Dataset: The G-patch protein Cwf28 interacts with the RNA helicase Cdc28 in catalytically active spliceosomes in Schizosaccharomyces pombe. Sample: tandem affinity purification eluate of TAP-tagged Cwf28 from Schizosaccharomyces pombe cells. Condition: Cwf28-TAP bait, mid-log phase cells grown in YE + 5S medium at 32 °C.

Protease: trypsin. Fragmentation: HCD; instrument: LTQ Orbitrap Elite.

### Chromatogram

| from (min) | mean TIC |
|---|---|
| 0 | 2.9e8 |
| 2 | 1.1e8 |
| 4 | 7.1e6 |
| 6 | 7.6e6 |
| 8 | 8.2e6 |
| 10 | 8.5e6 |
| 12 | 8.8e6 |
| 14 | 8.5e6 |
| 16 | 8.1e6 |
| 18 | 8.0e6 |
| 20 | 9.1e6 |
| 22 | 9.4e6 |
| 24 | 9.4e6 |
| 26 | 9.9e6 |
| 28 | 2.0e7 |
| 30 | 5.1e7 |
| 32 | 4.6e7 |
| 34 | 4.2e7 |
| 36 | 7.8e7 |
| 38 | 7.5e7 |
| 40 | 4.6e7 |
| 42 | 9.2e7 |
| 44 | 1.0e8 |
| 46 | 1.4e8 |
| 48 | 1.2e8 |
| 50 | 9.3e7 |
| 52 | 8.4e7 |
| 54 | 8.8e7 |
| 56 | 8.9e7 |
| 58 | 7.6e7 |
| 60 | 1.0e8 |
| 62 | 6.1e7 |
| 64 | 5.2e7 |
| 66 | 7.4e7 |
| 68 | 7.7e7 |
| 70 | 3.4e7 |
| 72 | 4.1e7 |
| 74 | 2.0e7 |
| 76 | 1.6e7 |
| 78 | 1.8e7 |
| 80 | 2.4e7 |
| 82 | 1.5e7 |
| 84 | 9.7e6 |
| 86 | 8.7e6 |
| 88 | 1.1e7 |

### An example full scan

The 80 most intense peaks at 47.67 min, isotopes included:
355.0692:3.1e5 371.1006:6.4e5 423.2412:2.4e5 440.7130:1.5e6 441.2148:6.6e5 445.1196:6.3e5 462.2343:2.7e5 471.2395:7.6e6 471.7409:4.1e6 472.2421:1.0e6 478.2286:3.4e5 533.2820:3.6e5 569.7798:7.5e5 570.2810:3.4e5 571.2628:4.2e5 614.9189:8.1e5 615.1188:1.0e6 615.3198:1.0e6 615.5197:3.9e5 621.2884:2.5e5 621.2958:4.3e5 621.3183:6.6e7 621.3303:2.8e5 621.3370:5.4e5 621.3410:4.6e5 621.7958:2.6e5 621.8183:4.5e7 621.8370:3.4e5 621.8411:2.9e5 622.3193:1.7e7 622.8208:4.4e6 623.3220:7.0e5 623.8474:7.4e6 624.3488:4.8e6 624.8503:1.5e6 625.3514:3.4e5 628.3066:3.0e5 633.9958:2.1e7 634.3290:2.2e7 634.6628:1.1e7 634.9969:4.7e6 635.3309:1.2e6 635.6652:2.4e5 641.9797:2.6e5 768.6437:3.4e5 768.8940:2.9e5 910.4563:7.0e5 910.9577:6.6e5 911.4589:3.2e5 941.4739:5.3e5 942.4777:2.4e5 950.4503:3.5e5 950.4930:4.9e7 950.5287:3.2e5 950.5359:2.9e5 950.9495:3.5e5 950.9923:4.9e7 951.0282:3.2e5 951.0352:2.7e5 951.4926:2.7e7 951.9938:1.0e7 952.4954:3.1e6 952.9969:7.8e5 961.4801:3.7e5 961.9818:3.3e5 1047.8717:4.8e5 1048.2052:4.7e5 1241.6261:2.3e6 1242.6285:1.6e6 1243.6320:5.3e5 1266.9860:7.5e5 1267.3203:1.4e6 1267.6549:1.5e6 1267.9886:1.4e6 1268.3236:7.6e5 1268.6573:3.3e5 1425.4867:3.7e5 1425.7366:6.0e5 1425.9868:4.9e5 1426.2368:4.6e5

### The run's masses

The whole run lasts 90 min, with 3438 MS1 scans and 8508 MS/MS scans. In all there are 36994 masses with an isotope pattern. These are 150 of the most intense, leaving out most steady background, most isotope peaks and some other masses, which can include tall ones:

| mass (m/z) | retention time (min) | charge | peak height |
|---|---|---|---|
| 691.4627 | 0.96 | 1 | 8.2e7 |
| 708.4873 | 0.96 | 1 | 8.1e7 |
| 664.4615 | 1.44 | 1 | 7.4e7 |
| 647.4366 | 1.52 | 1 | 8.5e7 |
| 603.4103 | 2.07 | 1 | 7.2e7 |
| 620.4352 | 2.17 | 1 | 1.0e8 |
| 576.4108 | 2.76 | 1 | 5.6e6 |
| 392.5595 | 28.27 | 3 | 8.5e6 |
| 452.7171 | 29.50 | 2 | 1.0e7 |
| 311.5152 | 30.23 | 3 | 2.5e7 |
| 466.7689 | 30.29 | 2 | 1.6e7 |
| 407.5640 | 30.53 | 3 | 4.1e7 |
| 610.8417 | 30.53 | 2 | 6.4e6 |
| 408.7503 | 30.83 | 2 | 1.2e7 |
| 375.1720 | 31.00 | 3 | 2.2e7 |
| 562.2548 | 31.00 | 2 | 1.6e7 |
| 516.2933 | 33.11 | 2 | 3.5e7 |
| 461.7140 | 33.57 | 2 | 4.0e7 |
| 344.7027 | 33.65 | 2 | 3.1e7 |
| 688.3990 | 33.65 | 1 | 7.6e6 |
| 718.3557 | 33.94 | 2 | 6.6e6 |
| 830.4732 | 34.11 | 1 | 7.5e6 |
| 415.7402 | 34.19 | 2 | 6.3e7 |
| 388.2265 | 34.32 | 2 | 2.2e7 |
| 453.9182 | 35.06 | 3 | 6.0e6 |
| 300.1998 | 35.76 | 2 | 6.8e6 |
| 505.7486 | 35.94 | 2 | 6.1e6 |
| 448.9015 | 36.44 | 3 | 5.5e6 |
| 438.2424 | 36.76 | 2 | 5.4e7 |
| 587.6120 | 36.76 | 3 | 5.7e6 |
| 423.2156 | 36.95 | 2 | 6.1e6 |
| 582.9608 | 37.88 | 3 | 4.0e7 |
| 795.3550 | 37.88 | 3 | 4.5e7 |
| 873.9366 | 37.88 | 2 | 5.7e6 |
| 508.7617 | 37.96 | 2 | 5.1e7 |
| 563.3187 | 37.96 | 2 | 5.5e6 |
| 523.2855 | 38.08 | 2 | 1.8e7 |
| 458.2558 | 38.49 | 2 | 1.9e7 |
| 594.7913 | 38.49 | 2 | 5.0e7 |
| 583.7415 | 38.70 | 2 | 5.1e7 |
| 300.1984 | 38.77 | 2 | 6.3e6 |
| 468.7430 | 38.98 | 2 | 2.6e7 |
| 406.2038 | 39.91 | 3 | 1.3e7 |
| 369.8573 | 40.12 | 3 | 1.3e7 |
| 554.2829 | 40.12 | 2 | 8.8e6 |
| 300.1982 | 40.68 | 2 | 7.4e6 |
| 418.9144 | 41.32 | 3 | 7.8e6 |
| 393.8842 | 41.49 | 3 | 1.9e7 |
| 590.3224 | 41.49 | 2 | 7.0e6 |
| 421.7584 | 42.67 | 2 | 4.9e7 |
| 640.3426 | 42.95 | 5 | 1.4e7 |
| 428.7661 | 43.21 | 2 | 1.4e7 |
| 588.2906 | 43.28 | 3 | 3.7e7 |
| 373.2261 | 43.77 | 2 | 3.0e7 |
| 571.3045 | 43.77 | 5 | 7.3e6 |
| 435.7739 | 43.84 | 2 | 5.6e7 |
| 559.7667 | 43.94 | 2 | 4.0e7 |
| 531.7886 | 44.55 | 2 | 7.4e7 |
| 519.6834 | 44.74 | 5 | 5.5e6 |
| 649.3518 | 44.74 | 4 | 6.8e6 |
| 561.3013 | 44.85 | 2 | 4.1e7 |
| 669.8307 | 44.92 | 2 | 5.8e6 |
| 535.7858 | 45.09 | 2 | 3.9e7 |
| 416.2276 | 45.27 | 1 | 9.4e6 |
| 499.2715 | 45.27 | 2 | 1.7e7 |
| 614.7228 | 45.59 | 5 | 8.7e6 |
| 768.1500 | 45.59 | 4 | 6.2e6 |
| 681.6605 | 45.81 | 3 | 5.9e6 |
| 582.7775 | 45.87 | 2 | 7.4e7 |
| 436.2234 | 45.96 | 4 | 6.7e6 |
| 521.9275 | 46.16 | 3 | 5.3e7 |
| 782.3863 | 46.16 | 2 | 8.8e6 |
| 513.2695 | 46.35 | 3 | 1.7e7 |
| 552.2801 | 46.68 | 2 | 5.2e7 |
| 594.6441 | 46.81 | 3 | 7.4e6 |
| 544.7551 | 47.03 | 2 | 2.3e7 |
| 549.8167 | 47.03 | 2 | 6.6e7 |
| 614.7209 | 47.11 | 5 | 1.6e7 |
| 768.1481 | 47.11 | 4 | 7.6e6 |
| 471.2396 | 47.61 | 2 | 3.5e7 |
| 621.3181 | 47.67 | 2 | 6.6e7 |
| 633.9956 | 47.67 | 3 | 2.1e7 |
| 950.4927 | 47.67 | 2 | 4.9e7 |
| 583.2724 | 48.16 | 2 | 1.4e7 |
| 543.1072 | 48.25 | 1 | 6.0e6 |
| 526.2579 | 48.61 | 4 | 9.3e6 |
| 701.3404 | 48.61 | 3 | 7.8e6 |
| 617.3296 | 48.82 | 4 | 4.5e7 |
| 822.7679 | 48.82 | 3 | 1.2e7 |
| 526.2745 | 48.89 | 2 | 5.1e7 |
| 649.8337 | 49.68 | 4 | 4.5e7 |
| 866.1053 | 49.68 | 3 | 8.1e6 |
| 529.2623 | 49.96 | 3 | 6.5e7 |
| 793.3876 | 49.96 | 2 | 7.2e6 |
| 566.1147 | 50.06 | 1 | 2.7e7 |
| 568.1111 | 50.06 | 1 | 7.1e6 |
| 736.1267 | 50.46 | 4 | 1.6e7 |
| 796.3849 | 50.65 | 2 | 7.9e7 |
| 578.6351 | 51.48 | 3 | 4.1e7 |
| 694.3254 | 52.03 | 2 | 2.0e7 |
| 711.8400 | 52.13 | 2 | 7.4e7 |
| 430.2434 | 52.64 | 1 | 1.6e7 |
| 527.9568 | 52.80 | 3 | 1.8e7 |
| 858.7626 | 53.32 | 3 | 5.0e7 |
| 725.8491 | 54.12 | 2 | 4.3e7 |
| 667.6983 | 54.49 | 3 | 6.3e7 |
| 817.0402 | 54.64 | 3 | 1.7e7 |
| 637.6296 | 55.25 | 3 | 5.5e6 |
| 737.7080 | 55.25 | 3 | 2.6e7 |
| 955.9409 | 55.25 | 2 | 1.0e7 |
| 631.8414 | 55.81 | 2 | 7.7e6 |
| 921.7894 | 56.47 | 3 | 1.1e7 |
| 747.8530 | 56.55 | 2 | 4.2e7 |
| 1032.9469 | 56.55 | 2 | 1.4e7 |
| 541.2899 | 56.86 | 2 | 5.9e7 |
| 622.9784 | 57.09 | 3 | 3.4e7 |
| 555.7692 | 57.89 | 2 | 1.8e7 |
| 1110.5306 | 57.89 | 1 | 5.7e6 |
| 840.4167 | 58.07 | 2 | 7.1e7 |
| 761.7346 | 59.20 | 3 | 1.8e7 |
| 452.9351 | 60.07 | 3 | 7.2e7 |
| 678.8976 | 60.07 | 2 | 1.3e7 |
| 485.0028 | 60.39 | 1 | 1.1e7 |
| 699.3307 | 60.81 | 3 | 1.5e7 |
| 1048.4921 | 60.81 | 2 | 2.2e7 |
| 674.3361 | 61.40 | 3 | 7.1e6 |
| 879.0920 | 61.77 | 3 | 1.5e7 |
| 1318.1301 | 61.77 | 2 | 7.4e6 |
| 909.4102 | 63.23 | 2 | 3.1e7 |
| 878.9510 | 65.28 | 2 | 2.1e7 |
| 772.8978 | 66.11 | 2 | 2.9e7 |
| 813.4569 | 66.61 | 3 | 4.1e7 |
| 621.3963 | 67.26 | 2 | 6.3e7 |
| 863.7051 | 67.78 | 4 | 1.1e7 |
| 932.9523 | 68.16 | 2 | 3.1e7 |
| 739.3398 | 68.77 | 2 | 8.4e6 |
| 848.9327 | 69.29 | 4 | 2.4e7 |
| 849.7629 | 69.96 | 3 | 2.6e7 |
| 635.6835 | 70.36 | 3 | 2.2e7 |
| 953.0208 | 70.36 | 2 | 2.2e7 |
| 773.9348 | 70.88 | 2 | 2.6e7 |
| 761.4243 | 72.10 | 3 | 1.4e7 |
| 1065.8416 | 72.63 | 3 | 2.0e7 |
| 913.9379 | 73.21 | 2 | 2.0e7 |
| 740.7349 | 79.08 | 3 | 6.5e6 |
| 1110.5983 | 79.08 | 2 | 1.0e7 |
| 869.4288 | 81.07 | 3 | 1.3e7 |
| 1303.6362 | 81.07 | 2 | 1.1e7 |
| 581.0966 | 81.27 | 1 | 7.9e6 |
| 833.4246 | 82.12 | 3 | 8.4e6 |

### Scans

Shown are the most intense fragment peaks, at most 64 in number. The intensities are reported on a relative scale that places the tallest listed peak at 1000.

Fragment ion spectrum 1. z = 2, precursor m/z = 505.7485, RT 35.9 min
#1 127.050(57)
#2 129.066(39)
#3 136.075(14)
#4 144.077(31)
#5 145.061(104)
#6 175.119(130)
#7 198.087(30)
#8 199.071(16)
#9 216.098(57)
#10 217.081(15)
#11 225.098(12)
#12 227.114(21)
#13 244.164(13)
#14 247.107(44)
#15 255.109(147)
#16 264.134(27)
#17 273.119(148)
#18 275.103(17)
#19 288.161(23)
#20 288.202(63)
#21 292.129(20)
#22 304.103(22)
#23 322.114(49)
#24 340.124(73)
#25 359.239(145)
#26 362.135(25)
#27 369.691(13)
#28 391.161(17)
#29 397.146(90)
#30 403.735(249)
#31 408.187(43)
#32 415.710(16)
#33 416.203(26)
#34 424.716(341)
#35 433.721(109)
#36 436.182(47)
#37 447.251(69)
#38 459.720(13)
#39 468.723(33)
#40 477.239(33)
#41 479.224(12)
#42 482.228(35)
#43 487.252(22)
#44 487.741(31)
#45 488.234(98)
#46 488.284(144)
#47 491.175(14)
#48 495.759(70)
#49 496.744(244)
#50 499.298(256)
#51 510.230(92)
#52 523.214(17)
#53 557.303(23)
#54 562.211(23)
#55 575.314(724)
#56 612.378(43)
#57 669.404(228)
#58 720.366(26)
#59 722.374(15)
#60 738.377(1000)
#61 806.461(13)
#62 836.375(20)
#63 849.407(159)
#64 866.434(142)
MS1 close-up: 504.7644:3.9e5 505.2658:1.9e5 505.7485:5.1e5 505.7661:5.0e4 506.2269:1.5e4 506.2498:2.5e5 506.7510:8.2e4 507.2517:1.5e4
Ranked matches:
1. GSQYSEAIR [99%]
Protein: Elongator complex protein 1 (elp1, O59704)
Identified fragments:
  127.050 b2-H2O
  136.075 imm(Y)
  145.061 b2
  175.119 y1
  198.087 internal SQ-H2O
  199.071 internal SE-H2O
  216.098 internal SQ
  217.081 internal SE
  255.109 b3-H2O
  264.134 internal QY-CO
  273.119 b3
  288.161 y5++
  288.202 y2
  292.129 internal QY
  359.239 y3
  369.691 y6++
  408.187 a4
  424.716 y7-H2O++
  433.721 y7++
  436.182 b4
  468.723 y8-NH3++
  477.239 y8++
  488.284 y4
  496.744 precursor-H2O++
  523.214 b5
  557.303 y5-H2O
  575.314 y5
  720.366 y6-H2O
  738.377 y6
  836.375 b8
  849.407 y7-NH3
  866.434 y7
Probable co-eluting peptide: DSHGIPQVR (2+, m/z 504.76): b3 340.124, b4 397.146, y4 499.298, b5 510.230, y5 612.378, y6 669.404, y7 806.461

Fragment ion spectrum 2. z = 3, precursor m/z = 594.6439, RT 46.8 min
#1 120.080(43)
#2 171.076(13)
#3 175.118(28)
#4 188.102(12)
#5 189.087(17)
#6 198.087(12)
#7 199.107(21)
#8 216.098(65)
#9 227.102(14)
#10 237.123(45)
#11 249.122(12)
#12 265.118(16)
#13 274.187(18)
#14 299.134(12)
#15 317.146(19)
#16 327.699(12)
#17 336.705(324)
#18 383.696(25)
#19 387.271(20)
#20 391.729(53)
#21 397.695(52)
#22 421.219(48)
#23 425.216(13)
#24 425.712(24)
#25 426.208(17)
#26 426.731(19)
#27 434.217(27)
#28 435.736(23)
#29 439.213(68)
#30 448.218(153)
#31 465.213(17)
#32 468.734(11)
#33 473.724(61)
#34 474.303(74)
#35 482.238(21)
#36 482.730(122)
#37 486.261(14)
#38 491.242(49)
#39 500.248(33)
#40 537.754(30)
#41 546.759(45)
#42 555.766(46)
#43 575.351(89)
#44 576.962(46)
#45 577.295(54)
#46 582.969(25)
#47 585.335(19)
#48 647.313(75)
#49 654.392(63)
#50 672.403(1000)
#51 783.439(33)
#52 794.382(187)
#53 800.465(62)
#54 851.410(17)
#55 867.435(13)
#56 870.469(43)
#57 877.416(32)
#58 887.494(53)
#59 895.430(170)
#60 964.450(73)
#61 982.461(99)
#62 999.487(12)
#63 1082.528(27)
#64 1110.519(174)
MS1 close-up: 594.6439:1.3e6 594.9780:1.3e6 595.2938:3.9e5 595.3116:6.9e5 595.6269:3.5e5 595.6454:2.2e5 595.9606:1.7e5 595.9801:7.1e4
Ranked matches:
1. TYRPEFTSQPTSLVR [99%]
Protein: Elongator complex protein 3 (elp3, O14023)
Identified fragments:
  120.080 imm(F)
  171.076 internal TS-H2O
  175.118 y1
  188.102 internal SQ-CO
  189.087 internal TS
  198.087 internal SQ-H2O
  199.107 internal PT
  216.098 internal SQ
  227.102 internal PE
  237.123 a2
  249.122 internal FT
  265.118 b2
  274.187 y2
  299.134 internal TSQ-H2O
  317.146 internal TSQ
  327.699 y6-H2O++
  336.705 y6++
  387.271 y3
  391.729 y7-H2O++
  397.695 b6++
  421.219 b3
  435.736 y8-NH3++
  439.213 b7-H2O++
  448.218 b7++
  474.303 y4
  482.730 b8-H2O++
  486.261 y9-NH3++
  546.759 b9-H2O++
  555.766 b9++
  575.351 y5
  647.313 b5
  654.392 y6-H2O
  672.403 y6
  783.439 y7-NH3
  794.382 b6
  800.465 y7
  867.435 a7
  870.469 y8-NH3
  877.416 b7-H2O
  887.494 y8
  895.430 b7
  964.450 b8-H2O
  982.461 b8
  1082.528 a9
  1110.519 b9

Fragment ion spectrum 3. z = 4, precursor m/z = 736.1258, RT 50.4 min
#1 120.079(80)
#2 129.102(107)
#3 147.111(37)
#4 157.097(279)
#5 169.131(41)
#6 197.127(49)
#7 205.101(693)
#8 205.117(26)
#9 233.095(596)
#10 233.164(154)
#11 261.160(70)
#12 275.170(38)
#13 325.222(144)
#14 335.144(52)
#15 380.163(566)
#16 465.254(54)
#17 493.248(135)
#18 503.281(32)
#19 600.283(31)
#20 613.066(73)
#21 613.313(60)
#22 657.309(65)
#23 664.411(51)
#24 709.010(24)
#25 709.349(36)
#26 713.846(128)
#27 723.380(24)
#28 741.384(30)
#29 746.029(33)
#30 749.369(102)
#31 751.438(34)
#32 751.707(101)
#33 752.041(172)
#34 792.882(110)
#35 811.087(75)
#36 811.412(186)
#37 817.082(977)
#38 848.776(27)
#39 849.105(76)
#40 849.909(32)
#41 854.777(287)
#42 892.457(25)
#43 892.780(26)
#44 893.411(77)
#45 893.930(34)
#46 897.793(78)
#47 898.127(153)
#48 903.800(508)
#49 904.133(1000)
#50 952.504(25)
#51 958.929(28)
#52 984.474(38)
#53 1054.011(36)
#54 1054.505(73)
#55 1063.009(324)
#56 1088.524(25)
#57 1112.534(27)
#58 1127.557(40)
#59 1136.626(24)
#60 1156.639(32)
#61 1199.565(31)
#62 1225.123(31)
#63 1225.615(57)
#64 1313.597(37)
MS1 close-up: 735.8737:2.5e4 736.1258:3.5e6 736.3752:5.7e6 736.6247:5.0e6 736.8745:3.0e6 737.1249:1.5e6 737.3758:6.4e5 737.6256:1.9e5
Ranked matches:
1. TMFLPVKPLESNSALNSQNEHTEVQK [99%]
Protein: Pre-mRNA-splicing factor cwf28 (cwf28, O43031)
Identified fragments:
  120.079 imm(F)
  129.102 y1-H2O
  147.111 y1
  169.131 internal PV-CO
  197.127 internal PV
  205.101 a2
  233.095 b2
  233.164 internal FL-CO
  261.160 internal FL
  275.170 y2
  325.222 internal PVK
  380.163 b3
  465.254 a4
  493.248 b4
  503.281 y4
  600.283 y10++
  657.309 y11++
  709.010 y19+++
  709.349 y19+++ isotope
  713.846 y12++
  723.380 y6-H2O
  741.384 y6
  749.369 y13++
  751.707 y20+++
  752.041 y20+++ isotope
  792.882 y14++
  817.082 y22+++
  849.909 y15++
  854.777 y23+++
  893.411 y16++
  903.800 y24+++
  904.133 y24+++ isotope
  984.474 y8
  1054.011 y19-H2O++
  1054.505 y19-NH3++
  1063.009 y19++
  1112.534 y9
  1156.639 b10
  1199.565 y10
  1225.123 y22++
  1225.615 y22++ isotope
  1313.597 y11

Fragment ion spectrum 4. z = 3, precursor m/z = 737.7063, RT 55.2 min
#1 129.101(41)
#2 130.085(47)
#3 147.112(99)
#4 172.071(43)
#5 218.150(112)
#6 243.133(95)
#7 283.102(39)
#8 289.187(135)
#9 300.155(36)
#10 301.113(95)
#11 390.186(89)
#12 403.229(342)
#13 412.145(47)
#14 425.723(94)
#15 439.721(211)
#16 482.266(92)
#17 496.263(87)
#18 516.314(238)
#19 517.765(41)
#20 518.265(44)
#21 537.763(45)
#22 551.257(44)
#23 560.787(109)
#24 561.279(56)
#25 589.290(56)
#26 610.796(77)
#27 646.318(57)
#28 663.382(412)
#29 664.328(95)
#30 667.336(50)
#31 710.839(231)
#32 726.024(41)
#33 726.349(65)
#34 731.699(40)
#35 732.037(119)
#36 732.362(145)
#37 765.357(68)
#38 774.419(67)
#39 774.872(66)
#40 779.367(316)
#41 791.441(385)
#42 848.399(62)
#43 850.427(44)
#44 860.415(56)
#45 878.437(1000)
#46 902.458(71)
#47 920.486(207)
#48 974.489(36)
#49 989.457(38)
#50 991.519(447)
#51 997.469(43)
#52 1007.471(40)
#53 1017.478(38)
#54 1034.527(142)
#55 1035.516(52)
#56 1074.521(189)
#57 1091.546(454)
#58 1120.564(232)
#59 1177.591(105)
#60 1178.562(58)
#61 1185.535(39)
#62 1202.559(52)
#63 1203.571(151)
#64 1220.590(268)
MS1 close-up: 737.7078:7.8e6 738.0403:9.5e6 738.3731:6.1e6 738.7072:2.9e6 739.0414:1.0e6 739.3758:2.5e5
Ranked matches:
1. LGEHNIDVLEGNEQFINAAK [99%]
Protein: Trypsin (P00761, Sus scrofa), a common contaminant
Identified fragments:
  129.101 y1-H2O
  130.085 y1-NH3
  147.112 y1
  172.071 internal GN
  218.150 y2
  243.133 internal LE
  283.102 internal EGN-H2O
  289.187 y3
  300.155 b3
  301.113 internal EGN
  390.186 b7++
  403.229 y4
  439.721 b8++
  496.263 b9++
  516.314 y5
  517.765 y9++
  518.265 y9++ isotope
  537.763 y10-NH3++
  551.257 b5
  560.787 b10++
  589.290 b11++
  610.796 y11++
  646.318 b12++
  663.382 y6
  667.336 y12++
  710.839 b13++
  731.699 precursor-H2O+++
  732.037 precursor-NH3+++
  774.419 y7-NH3
  774.872 b14++
  779.367 b7
  791.441 y7
  848.399 b15++
  878.437 b8
  920.486 y8
  974.489 b9-NH3
  991.519 b9
  1034.527 y9
  1074.521 y10-NH3
  1091.546 y10
  1120.564 b10
  1177.591 b11
  1203.571 y11-NH3
  1220.590 y11

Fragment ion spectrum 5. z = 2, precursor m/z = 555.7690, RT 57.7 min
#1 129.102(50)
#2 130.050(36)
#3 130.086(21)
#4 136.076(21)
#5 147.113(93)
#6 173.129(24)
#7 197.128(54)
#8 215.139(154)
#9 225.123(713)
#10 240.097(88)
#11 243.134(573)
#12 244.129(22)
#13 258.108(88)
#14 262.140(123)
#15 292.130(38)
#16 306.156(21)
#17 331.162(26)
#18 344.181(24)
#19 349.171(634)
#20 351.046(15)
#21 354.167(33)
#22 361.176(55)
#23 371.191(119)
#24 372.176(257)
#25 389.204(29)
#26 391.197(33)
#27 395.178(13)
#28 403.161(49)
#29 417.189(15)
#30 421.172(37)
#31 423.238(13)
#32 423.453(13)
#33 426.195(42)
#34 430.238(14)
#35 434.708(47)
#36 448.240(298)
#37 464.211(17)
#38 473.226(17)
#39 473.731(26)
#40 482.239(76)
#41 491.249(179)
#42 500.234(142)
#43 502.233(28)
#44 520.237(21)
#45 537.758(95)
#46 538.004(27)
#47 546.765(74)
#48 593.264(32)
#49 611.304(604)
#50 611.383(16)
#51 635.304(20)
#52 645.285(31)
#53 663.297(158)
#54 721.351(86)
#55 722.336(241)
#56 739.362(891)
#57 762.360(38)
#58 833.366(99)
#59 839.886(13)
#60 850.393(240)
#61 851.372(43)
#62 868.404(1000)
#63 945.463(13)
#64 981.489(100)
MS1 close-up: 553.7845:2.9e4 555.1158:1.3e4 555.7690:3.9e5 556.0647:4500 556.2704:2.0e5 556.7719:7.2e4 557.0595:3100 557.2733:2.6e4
Ranked matches:
1. (+42.01)-SLEQYVSDK [99%]
Protein: Pre-mRNA-splicing factor ATP-dependent RNA helicase-like protein cdc28 (cdc28, Q10752)
Identified fragments:
  129.102 y1-H2O
  130.050 b1
  130.086 y1-NH3
  136.076 imm(Y)
  147.113 y1
  215.139 a2
  225.123 b2-H2O
  240.097 internal EQ-H2O
  243.134 b2
  244.129 y2-H2O
  258.108 internal EQ
  262.140 y2
  292.130 internal QY
  306.156 y5++
  331.162 y3-H2O
  344.181 a3
  349.171 y3
  354.167 b3-H2O
  361.176 y6-H2O++
  371.191 internal LEQ
  372.176 b3
  391.197 internal QYV
  403.161 internal EQY-H2O
  421.172 internal EQY
  426.195 y7-NH3++
  434.708 y7++
  448.240 y4
  482.239 y8-H2O++
  491.249 y8++
  500.234 b4
  520.237 internal EQYV
  546.765 precursor-H2O++
  611.304 y5
  635.304 a5
  645.285 b5-H2O
  663.297 b5
  721.351 y6-H2O
  722.336 y6-NH3
  739.362 y6
  762.360 b6
  850.393 y7-H2O
  851.372 y7-NH3
  868.404 y7
  981.489 y8

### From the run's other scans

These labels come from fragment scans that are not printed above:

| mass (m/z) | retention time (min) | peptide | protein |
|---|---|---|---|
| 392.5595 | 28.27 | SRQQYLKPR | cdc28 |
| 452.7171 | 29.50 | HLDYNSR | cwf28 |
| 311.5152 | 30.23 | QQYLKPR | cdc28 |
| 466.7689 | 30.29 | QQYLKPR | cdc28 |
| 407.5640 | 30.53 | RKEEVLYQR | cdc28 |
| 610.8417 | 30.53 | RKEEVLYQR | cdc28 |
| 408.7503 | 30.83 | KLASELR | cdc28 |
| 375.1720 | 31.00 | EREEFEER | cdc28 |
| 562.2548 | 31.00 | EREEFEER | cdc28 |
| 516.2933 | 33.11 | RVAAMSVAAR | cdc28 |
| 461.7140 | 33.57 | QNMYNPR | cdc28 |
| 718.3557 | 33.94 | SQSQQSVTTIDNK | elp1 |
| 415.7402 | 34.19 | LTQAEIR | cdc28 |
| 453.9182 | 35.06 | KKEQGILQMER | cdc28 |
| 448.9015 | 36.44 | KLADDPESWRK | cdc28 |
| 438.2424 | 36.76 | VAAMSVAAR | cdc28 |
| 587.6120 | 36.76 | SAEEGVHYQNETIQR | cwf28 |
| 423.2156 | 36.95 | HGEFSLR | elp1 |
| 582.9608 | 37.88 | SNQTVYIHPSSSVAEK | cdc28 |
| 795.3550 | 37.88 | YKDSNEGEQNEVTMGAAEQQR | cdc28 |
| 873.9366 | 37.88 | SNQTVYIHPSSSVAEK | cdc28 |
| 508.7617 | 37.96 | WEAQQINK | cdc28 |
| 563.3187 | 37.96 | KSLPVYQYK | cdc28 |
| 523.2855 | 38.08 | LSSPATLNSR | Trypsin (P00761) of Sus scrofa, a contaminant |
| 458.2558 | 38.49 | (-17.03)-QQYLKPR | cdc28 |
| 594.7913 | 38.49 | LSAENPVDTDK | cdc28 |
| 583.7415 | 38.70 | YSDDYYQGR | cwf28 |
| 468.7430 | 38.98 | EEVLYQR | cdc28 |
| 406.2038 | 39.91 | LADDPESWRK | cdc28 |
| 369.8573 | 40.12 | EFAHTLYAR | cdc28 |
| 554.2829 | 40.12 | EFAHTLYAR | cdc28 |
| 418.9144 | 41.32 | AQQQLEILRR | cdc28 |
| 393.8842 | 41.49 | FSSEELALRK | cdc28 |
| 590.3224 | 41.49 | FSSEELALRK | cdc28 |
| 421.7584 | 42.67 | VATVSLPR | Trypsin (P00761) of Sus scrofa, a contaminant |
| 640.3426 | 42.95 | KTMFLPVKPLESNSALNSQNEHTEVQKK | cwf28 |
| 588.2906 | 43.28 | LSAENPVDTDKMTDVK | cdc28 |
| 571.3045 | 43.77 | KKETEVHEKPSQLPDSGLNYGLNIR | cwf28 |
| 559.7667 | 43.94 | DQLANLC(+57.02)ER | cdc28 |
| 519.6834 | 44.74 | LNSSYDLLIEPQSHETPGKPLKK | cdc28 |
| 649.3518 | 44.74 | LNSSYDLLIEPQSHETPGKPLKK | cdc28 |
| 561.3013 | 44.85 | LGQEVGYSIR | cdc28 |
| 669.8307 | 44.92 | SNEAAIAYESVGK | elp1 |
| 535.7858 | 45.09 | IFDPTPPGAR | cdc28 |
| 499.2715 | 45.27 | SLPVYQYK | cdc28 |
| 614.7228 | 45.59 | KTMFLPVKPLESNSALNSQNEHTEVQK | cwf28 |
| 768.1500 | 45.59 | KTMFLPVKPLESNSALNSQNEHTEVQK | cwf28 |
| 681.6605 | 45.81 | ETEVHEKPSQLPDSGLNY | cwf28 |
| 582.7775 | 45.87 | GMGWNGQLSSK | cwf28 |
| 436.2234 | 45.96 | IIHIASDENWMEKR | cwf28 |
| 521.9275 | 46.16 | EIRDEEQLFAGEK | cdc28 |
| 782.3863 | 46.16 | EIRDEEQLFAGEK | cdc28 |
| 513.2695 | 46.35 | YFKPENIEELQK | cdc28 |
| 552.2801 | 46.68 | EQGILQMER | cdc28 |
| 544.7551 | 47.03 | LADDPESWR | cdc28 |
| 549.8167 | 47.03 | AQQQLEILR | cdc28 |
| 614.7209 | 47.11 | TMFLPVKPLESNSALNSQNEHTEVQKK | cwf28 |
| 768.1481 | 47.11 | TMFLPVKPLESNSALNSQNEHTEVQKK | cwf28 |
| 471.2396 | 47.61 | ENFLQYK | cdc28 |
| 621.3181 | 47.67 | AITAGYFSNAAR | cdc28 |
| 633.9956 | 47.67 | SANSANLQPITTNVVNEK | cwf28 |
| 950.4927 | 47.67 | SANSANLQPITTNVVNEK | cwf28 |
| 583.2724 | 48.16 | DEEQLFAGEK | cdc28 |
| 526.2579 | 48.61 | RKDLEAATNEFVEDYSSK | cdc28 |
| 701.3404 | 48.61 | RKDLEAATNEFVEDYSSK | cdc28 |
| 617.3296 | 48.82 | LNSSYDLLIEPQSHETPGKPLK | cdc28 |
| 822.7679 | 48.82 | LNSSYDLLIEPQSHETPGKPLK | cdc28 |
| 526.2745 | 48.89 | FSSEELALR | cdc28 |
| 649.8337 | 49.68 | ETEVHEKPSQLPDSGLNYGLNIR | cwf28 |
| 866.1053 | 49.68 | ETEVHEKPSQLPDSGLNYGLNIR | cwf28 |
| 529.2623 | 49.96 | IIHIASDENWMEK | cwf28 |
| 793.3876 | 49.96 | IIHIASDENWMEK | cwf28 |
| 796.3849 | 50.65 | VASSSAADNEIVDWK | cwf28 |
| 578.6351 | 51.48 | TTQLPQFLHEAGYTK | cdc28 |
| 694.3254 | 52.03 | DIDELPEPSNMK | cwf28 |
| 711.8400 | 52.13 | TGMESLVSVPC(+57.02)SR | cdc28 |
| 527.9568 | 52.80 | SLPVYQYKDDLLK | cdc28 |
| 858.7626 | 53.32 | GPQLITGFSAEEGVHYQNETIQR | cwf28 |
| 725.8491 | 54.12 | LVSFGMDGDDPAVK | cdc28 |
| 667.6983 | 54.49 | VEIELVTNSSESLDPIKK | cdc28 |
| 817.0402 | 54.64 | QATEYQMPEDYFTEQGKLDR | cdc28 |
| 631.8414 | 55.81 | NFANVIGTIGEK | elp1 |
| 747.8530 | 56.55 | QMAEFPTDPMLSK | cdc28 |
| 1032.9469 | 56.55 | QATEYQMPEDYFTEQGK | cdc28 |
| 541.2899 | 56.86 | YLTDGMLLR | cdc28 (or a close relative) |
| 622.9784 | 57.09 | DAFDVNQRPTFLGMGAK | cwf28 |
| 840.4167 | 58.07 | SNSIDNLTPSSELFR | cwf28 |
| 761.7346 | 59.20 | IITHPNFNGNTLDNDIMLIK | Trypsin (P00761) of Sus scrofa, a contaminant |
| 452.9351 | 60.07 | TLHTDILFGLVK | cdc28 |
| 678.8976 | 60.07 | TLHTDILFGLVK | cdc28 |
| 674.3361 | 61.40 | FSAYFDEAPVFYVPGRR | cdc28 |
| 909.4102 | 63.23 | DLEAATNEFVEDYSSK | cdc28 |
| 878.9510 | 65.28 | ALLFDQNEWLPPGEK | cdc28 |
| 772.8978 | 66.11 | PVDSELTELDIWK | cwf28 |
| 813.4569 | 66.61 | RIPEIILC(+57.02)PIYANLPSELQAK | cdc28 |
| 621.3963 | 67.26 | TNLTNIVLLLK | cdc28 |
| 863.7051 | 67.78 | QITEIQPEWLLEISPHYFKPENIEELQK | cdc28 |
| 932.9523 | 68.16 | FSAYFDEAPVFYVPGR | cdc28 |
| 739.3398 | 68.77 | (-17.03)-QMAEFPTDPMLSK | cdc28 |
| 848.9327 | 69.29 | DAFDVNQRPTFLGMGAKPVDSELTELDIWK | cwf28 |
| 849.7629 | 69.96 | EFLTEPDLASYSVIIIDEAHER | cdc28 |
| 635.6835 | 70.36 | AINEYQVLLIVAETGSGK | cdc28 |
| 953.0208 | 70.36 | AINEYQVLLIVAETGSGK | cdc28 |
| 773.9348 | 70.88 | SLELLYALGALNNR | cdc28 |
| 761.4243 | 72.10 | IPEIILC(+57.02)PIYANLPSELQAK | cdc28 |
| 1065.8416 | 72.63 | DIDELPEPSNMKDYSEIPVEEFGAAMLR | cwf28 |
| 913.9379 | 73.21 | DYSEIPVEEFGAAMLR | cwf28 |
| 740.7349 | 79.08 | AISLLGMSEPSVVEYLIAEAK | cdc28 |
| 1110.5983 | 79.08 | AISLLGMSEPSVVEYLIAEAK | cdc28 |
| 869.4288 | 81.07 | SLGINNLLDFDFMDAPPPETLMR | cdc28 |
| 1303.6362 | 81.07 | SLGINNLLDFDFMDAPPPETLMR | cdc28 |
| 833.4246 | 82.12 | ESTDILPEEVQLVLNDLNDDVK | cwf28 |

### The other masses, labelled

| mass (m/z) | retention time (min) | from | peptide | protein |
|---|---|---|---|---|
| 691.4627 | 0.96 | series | probably an ethoxylated polymer, in a series with steps of C2H4O | - |
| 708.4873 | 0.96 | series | probably an ethoxylated polymer, in a series with steps of C2H4O | - |
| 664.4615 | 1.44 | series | probably an ethoxylated polymer, in a series with steps of C2H4O | - |
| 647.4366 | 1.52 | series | probably an ethoxylated polymer, in a series with steps of C2H4O | - |
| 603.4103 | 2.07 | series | probably an ethoxylated polymer, in a series with steps of C2H4O | - |
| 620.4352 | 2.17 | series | probably an ethoxylated polymer, in a series with steps of C2H4O | - |
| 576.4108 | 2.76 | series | probably an ethoxylated polymer, in a series with steps of C2H4O | - |
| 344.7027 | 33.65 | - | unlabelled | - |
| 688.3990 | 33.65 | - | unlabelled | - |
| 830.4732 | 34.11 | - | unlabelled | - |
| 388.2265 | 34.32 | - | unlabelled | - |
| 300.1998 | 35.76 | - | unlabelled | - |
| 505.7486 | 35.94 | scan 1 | GSQYSEAIR | elp1 |
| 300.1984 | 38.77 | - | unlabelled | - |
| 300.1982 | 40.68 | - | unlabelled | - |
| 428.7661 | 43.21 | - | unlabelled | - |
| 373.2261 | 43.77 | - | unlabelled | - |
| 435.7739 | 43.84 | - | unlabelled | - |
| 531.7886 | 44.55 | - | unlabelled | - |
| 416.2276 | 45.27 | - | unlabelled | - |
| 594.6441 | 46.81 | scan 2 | TYRPEFTSQPTSLVR | elp3 |
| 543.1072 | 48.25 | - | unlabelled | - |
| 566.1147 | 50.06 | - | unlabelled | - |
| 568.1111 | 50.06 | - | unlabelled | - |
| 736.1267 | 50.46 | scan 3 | TMFLPVKPLESNSALNSQNEHTEVQK | cwf28 |
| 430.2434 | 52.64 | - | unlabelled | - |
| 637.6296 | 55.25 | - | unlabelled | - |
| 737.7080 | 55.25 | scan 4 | LGEHNIDVLEGNEQFINAAK | Trypsin (P00761) of Sus scrofa, a contaminant |
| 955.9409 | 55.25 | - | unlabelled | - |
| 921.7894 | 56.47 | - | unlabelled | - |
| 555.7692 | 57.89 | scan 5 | (+42.01)-SLEQYVSDK | cdc28 |
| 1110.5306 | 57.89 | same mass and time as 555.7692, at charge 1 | (+42.01)-SLEQYVSDK | cdc28 |
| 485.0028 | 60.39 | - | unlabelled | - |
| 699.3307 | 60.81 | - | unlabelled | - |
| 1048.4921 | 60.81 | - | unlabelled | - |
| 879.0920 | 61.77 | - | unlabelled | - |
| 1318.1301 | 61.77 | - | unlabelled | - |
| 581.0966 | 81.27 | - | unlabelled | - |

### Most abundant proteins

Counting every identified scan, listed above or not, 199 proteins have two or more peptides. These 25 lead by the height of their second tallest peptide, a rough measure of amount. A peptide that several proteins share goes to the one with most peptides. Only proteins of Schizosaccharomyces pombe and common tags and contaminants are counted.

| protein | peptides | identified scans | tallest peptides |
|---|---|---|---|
| Pre-mRNA-splicing factor ATP-dependent RNA helicase-like protein cdc28 (cdc28, Q10752) | 138 | 797 | 8.1e7 7.4e7 7.2e7 |
| Pre-mRNA-splicing factor cwf28 (cwf28, O43031) | 78 | 443 | 7.9e7 7.4e7 7.1e7 |
| Trypsin (P00761, Sus scrofa), a common contaminant | 17 | 52 | 4.9e7 2.6e7 1.8e7 |
| Elongator complex protein 1 (elp1, O59704) | 81 | 228 | 7.7e6 6.6e6 6.1e6 |
| Elongator complex protein 3 (elp3, O14023) | 49 | 135 | 7.4e6 5.4e6 5.3e6 |
| Probable heat shock protein ssa2 (ssa2, O59855) | 41 | 94 | 3.5e6 3.1e6 2.4e6 |
| Keratin, type II cytoskeletal 1 (KRT1, P04264, Homo sapiens), a common contaminant | 34 | 72 | 3.2e6 2.9e6 2.2e6 |
| Large ribosomal subunit protein eL13 (rpl13, O74175) | 12 | 37 | 3.8e6 2.9e6 2.5e6 |
| Small ribosomal subunit protein eS25A (rps2502, P79009) (or a close relative) | 5 | 15 | 4.8e6 2.8e6 1.6e6 |
| Small ribosomal subunit protein uS15 (rps13, P28189) | 11 | 23 | 3.3e6 2.7e6 1.8e6 |
| Large ribosomal subunit protein eL37B (rpl3702, P05733) | 5 | 7 | 2.7e6 2.6e6 2.5e6 |
| Small ribosomal subunit protein eS19A (rps1901, P58234) | 6 | 10 | 3.9e6 2.4e6 2.0e6 |
| Large ribosomal subunit protein eL39 (rpl39, P05767) | 2 | 9 | 3.6e6 2.4e6 |
| Large ribosomal subunit protein uL29 (rpl35, O74904) | 6 | 9 | 2.8e6 2.2e6 9.0e5 |
| Keratin, type I cytoskeletal 9 (KRT9, P35527, Homo sapiens), a common contaminant | 21 | 46 | 2.5e6 2.1e6 1.5e6 |
| Small ribosomal subunit protein eS10B (rps1002, O13614) | 13 | 29 | 2.2e6 2.1e6 2.0e6 |
| Elongation factor 1-alpha-A (tef101, P0CT53) | 19 | 48 | 3.4e6 2.0e6 1.8e6 |
| Keratin, type I cytoskeletal 10 (KRT10, P13645, Homo sapiens), a common contaminant | 28 | 53 | 1.9e6 1.9e6 1.2e6 |
| Pre-mRNA-processing factor 19 (prp19, O14011) | 17 | 37 | 2.7e6 1.9e6 1.4e6 |
| Glyceraldehyde-3-phosphate dehydrogenase 1 (tdh1, P78958) | 17 | 30 | 2.4e6 1.8e6 1.7e6 |
| Small ribosomal subunit protein eS17B (rps1702, Q9P7J6) | 10 | 22 | 2.0e6 1.7e6 1.5e6 |
| Small ribosomal subunit protein uS17A (rps1101, P0CT73) | 12 | 20 | 1.7e6 1.7e6 1.3e6 |
| Large ribosomal subunit protein eL31 (rpl31, Q9URX6) | 8 | 14 | 2.4e6 1.6e6 1.1e6 |
| Small ribosomal subunit protein uS19A (rps1501, O94715) | 7 | 24 | 2.3e6 1.5e6 1.1e6 |
| Small ribosomal subunit protein uS14 (rps29, O74329) | 4 | 7 | 1.5e6 1.5e6 1.4e6 |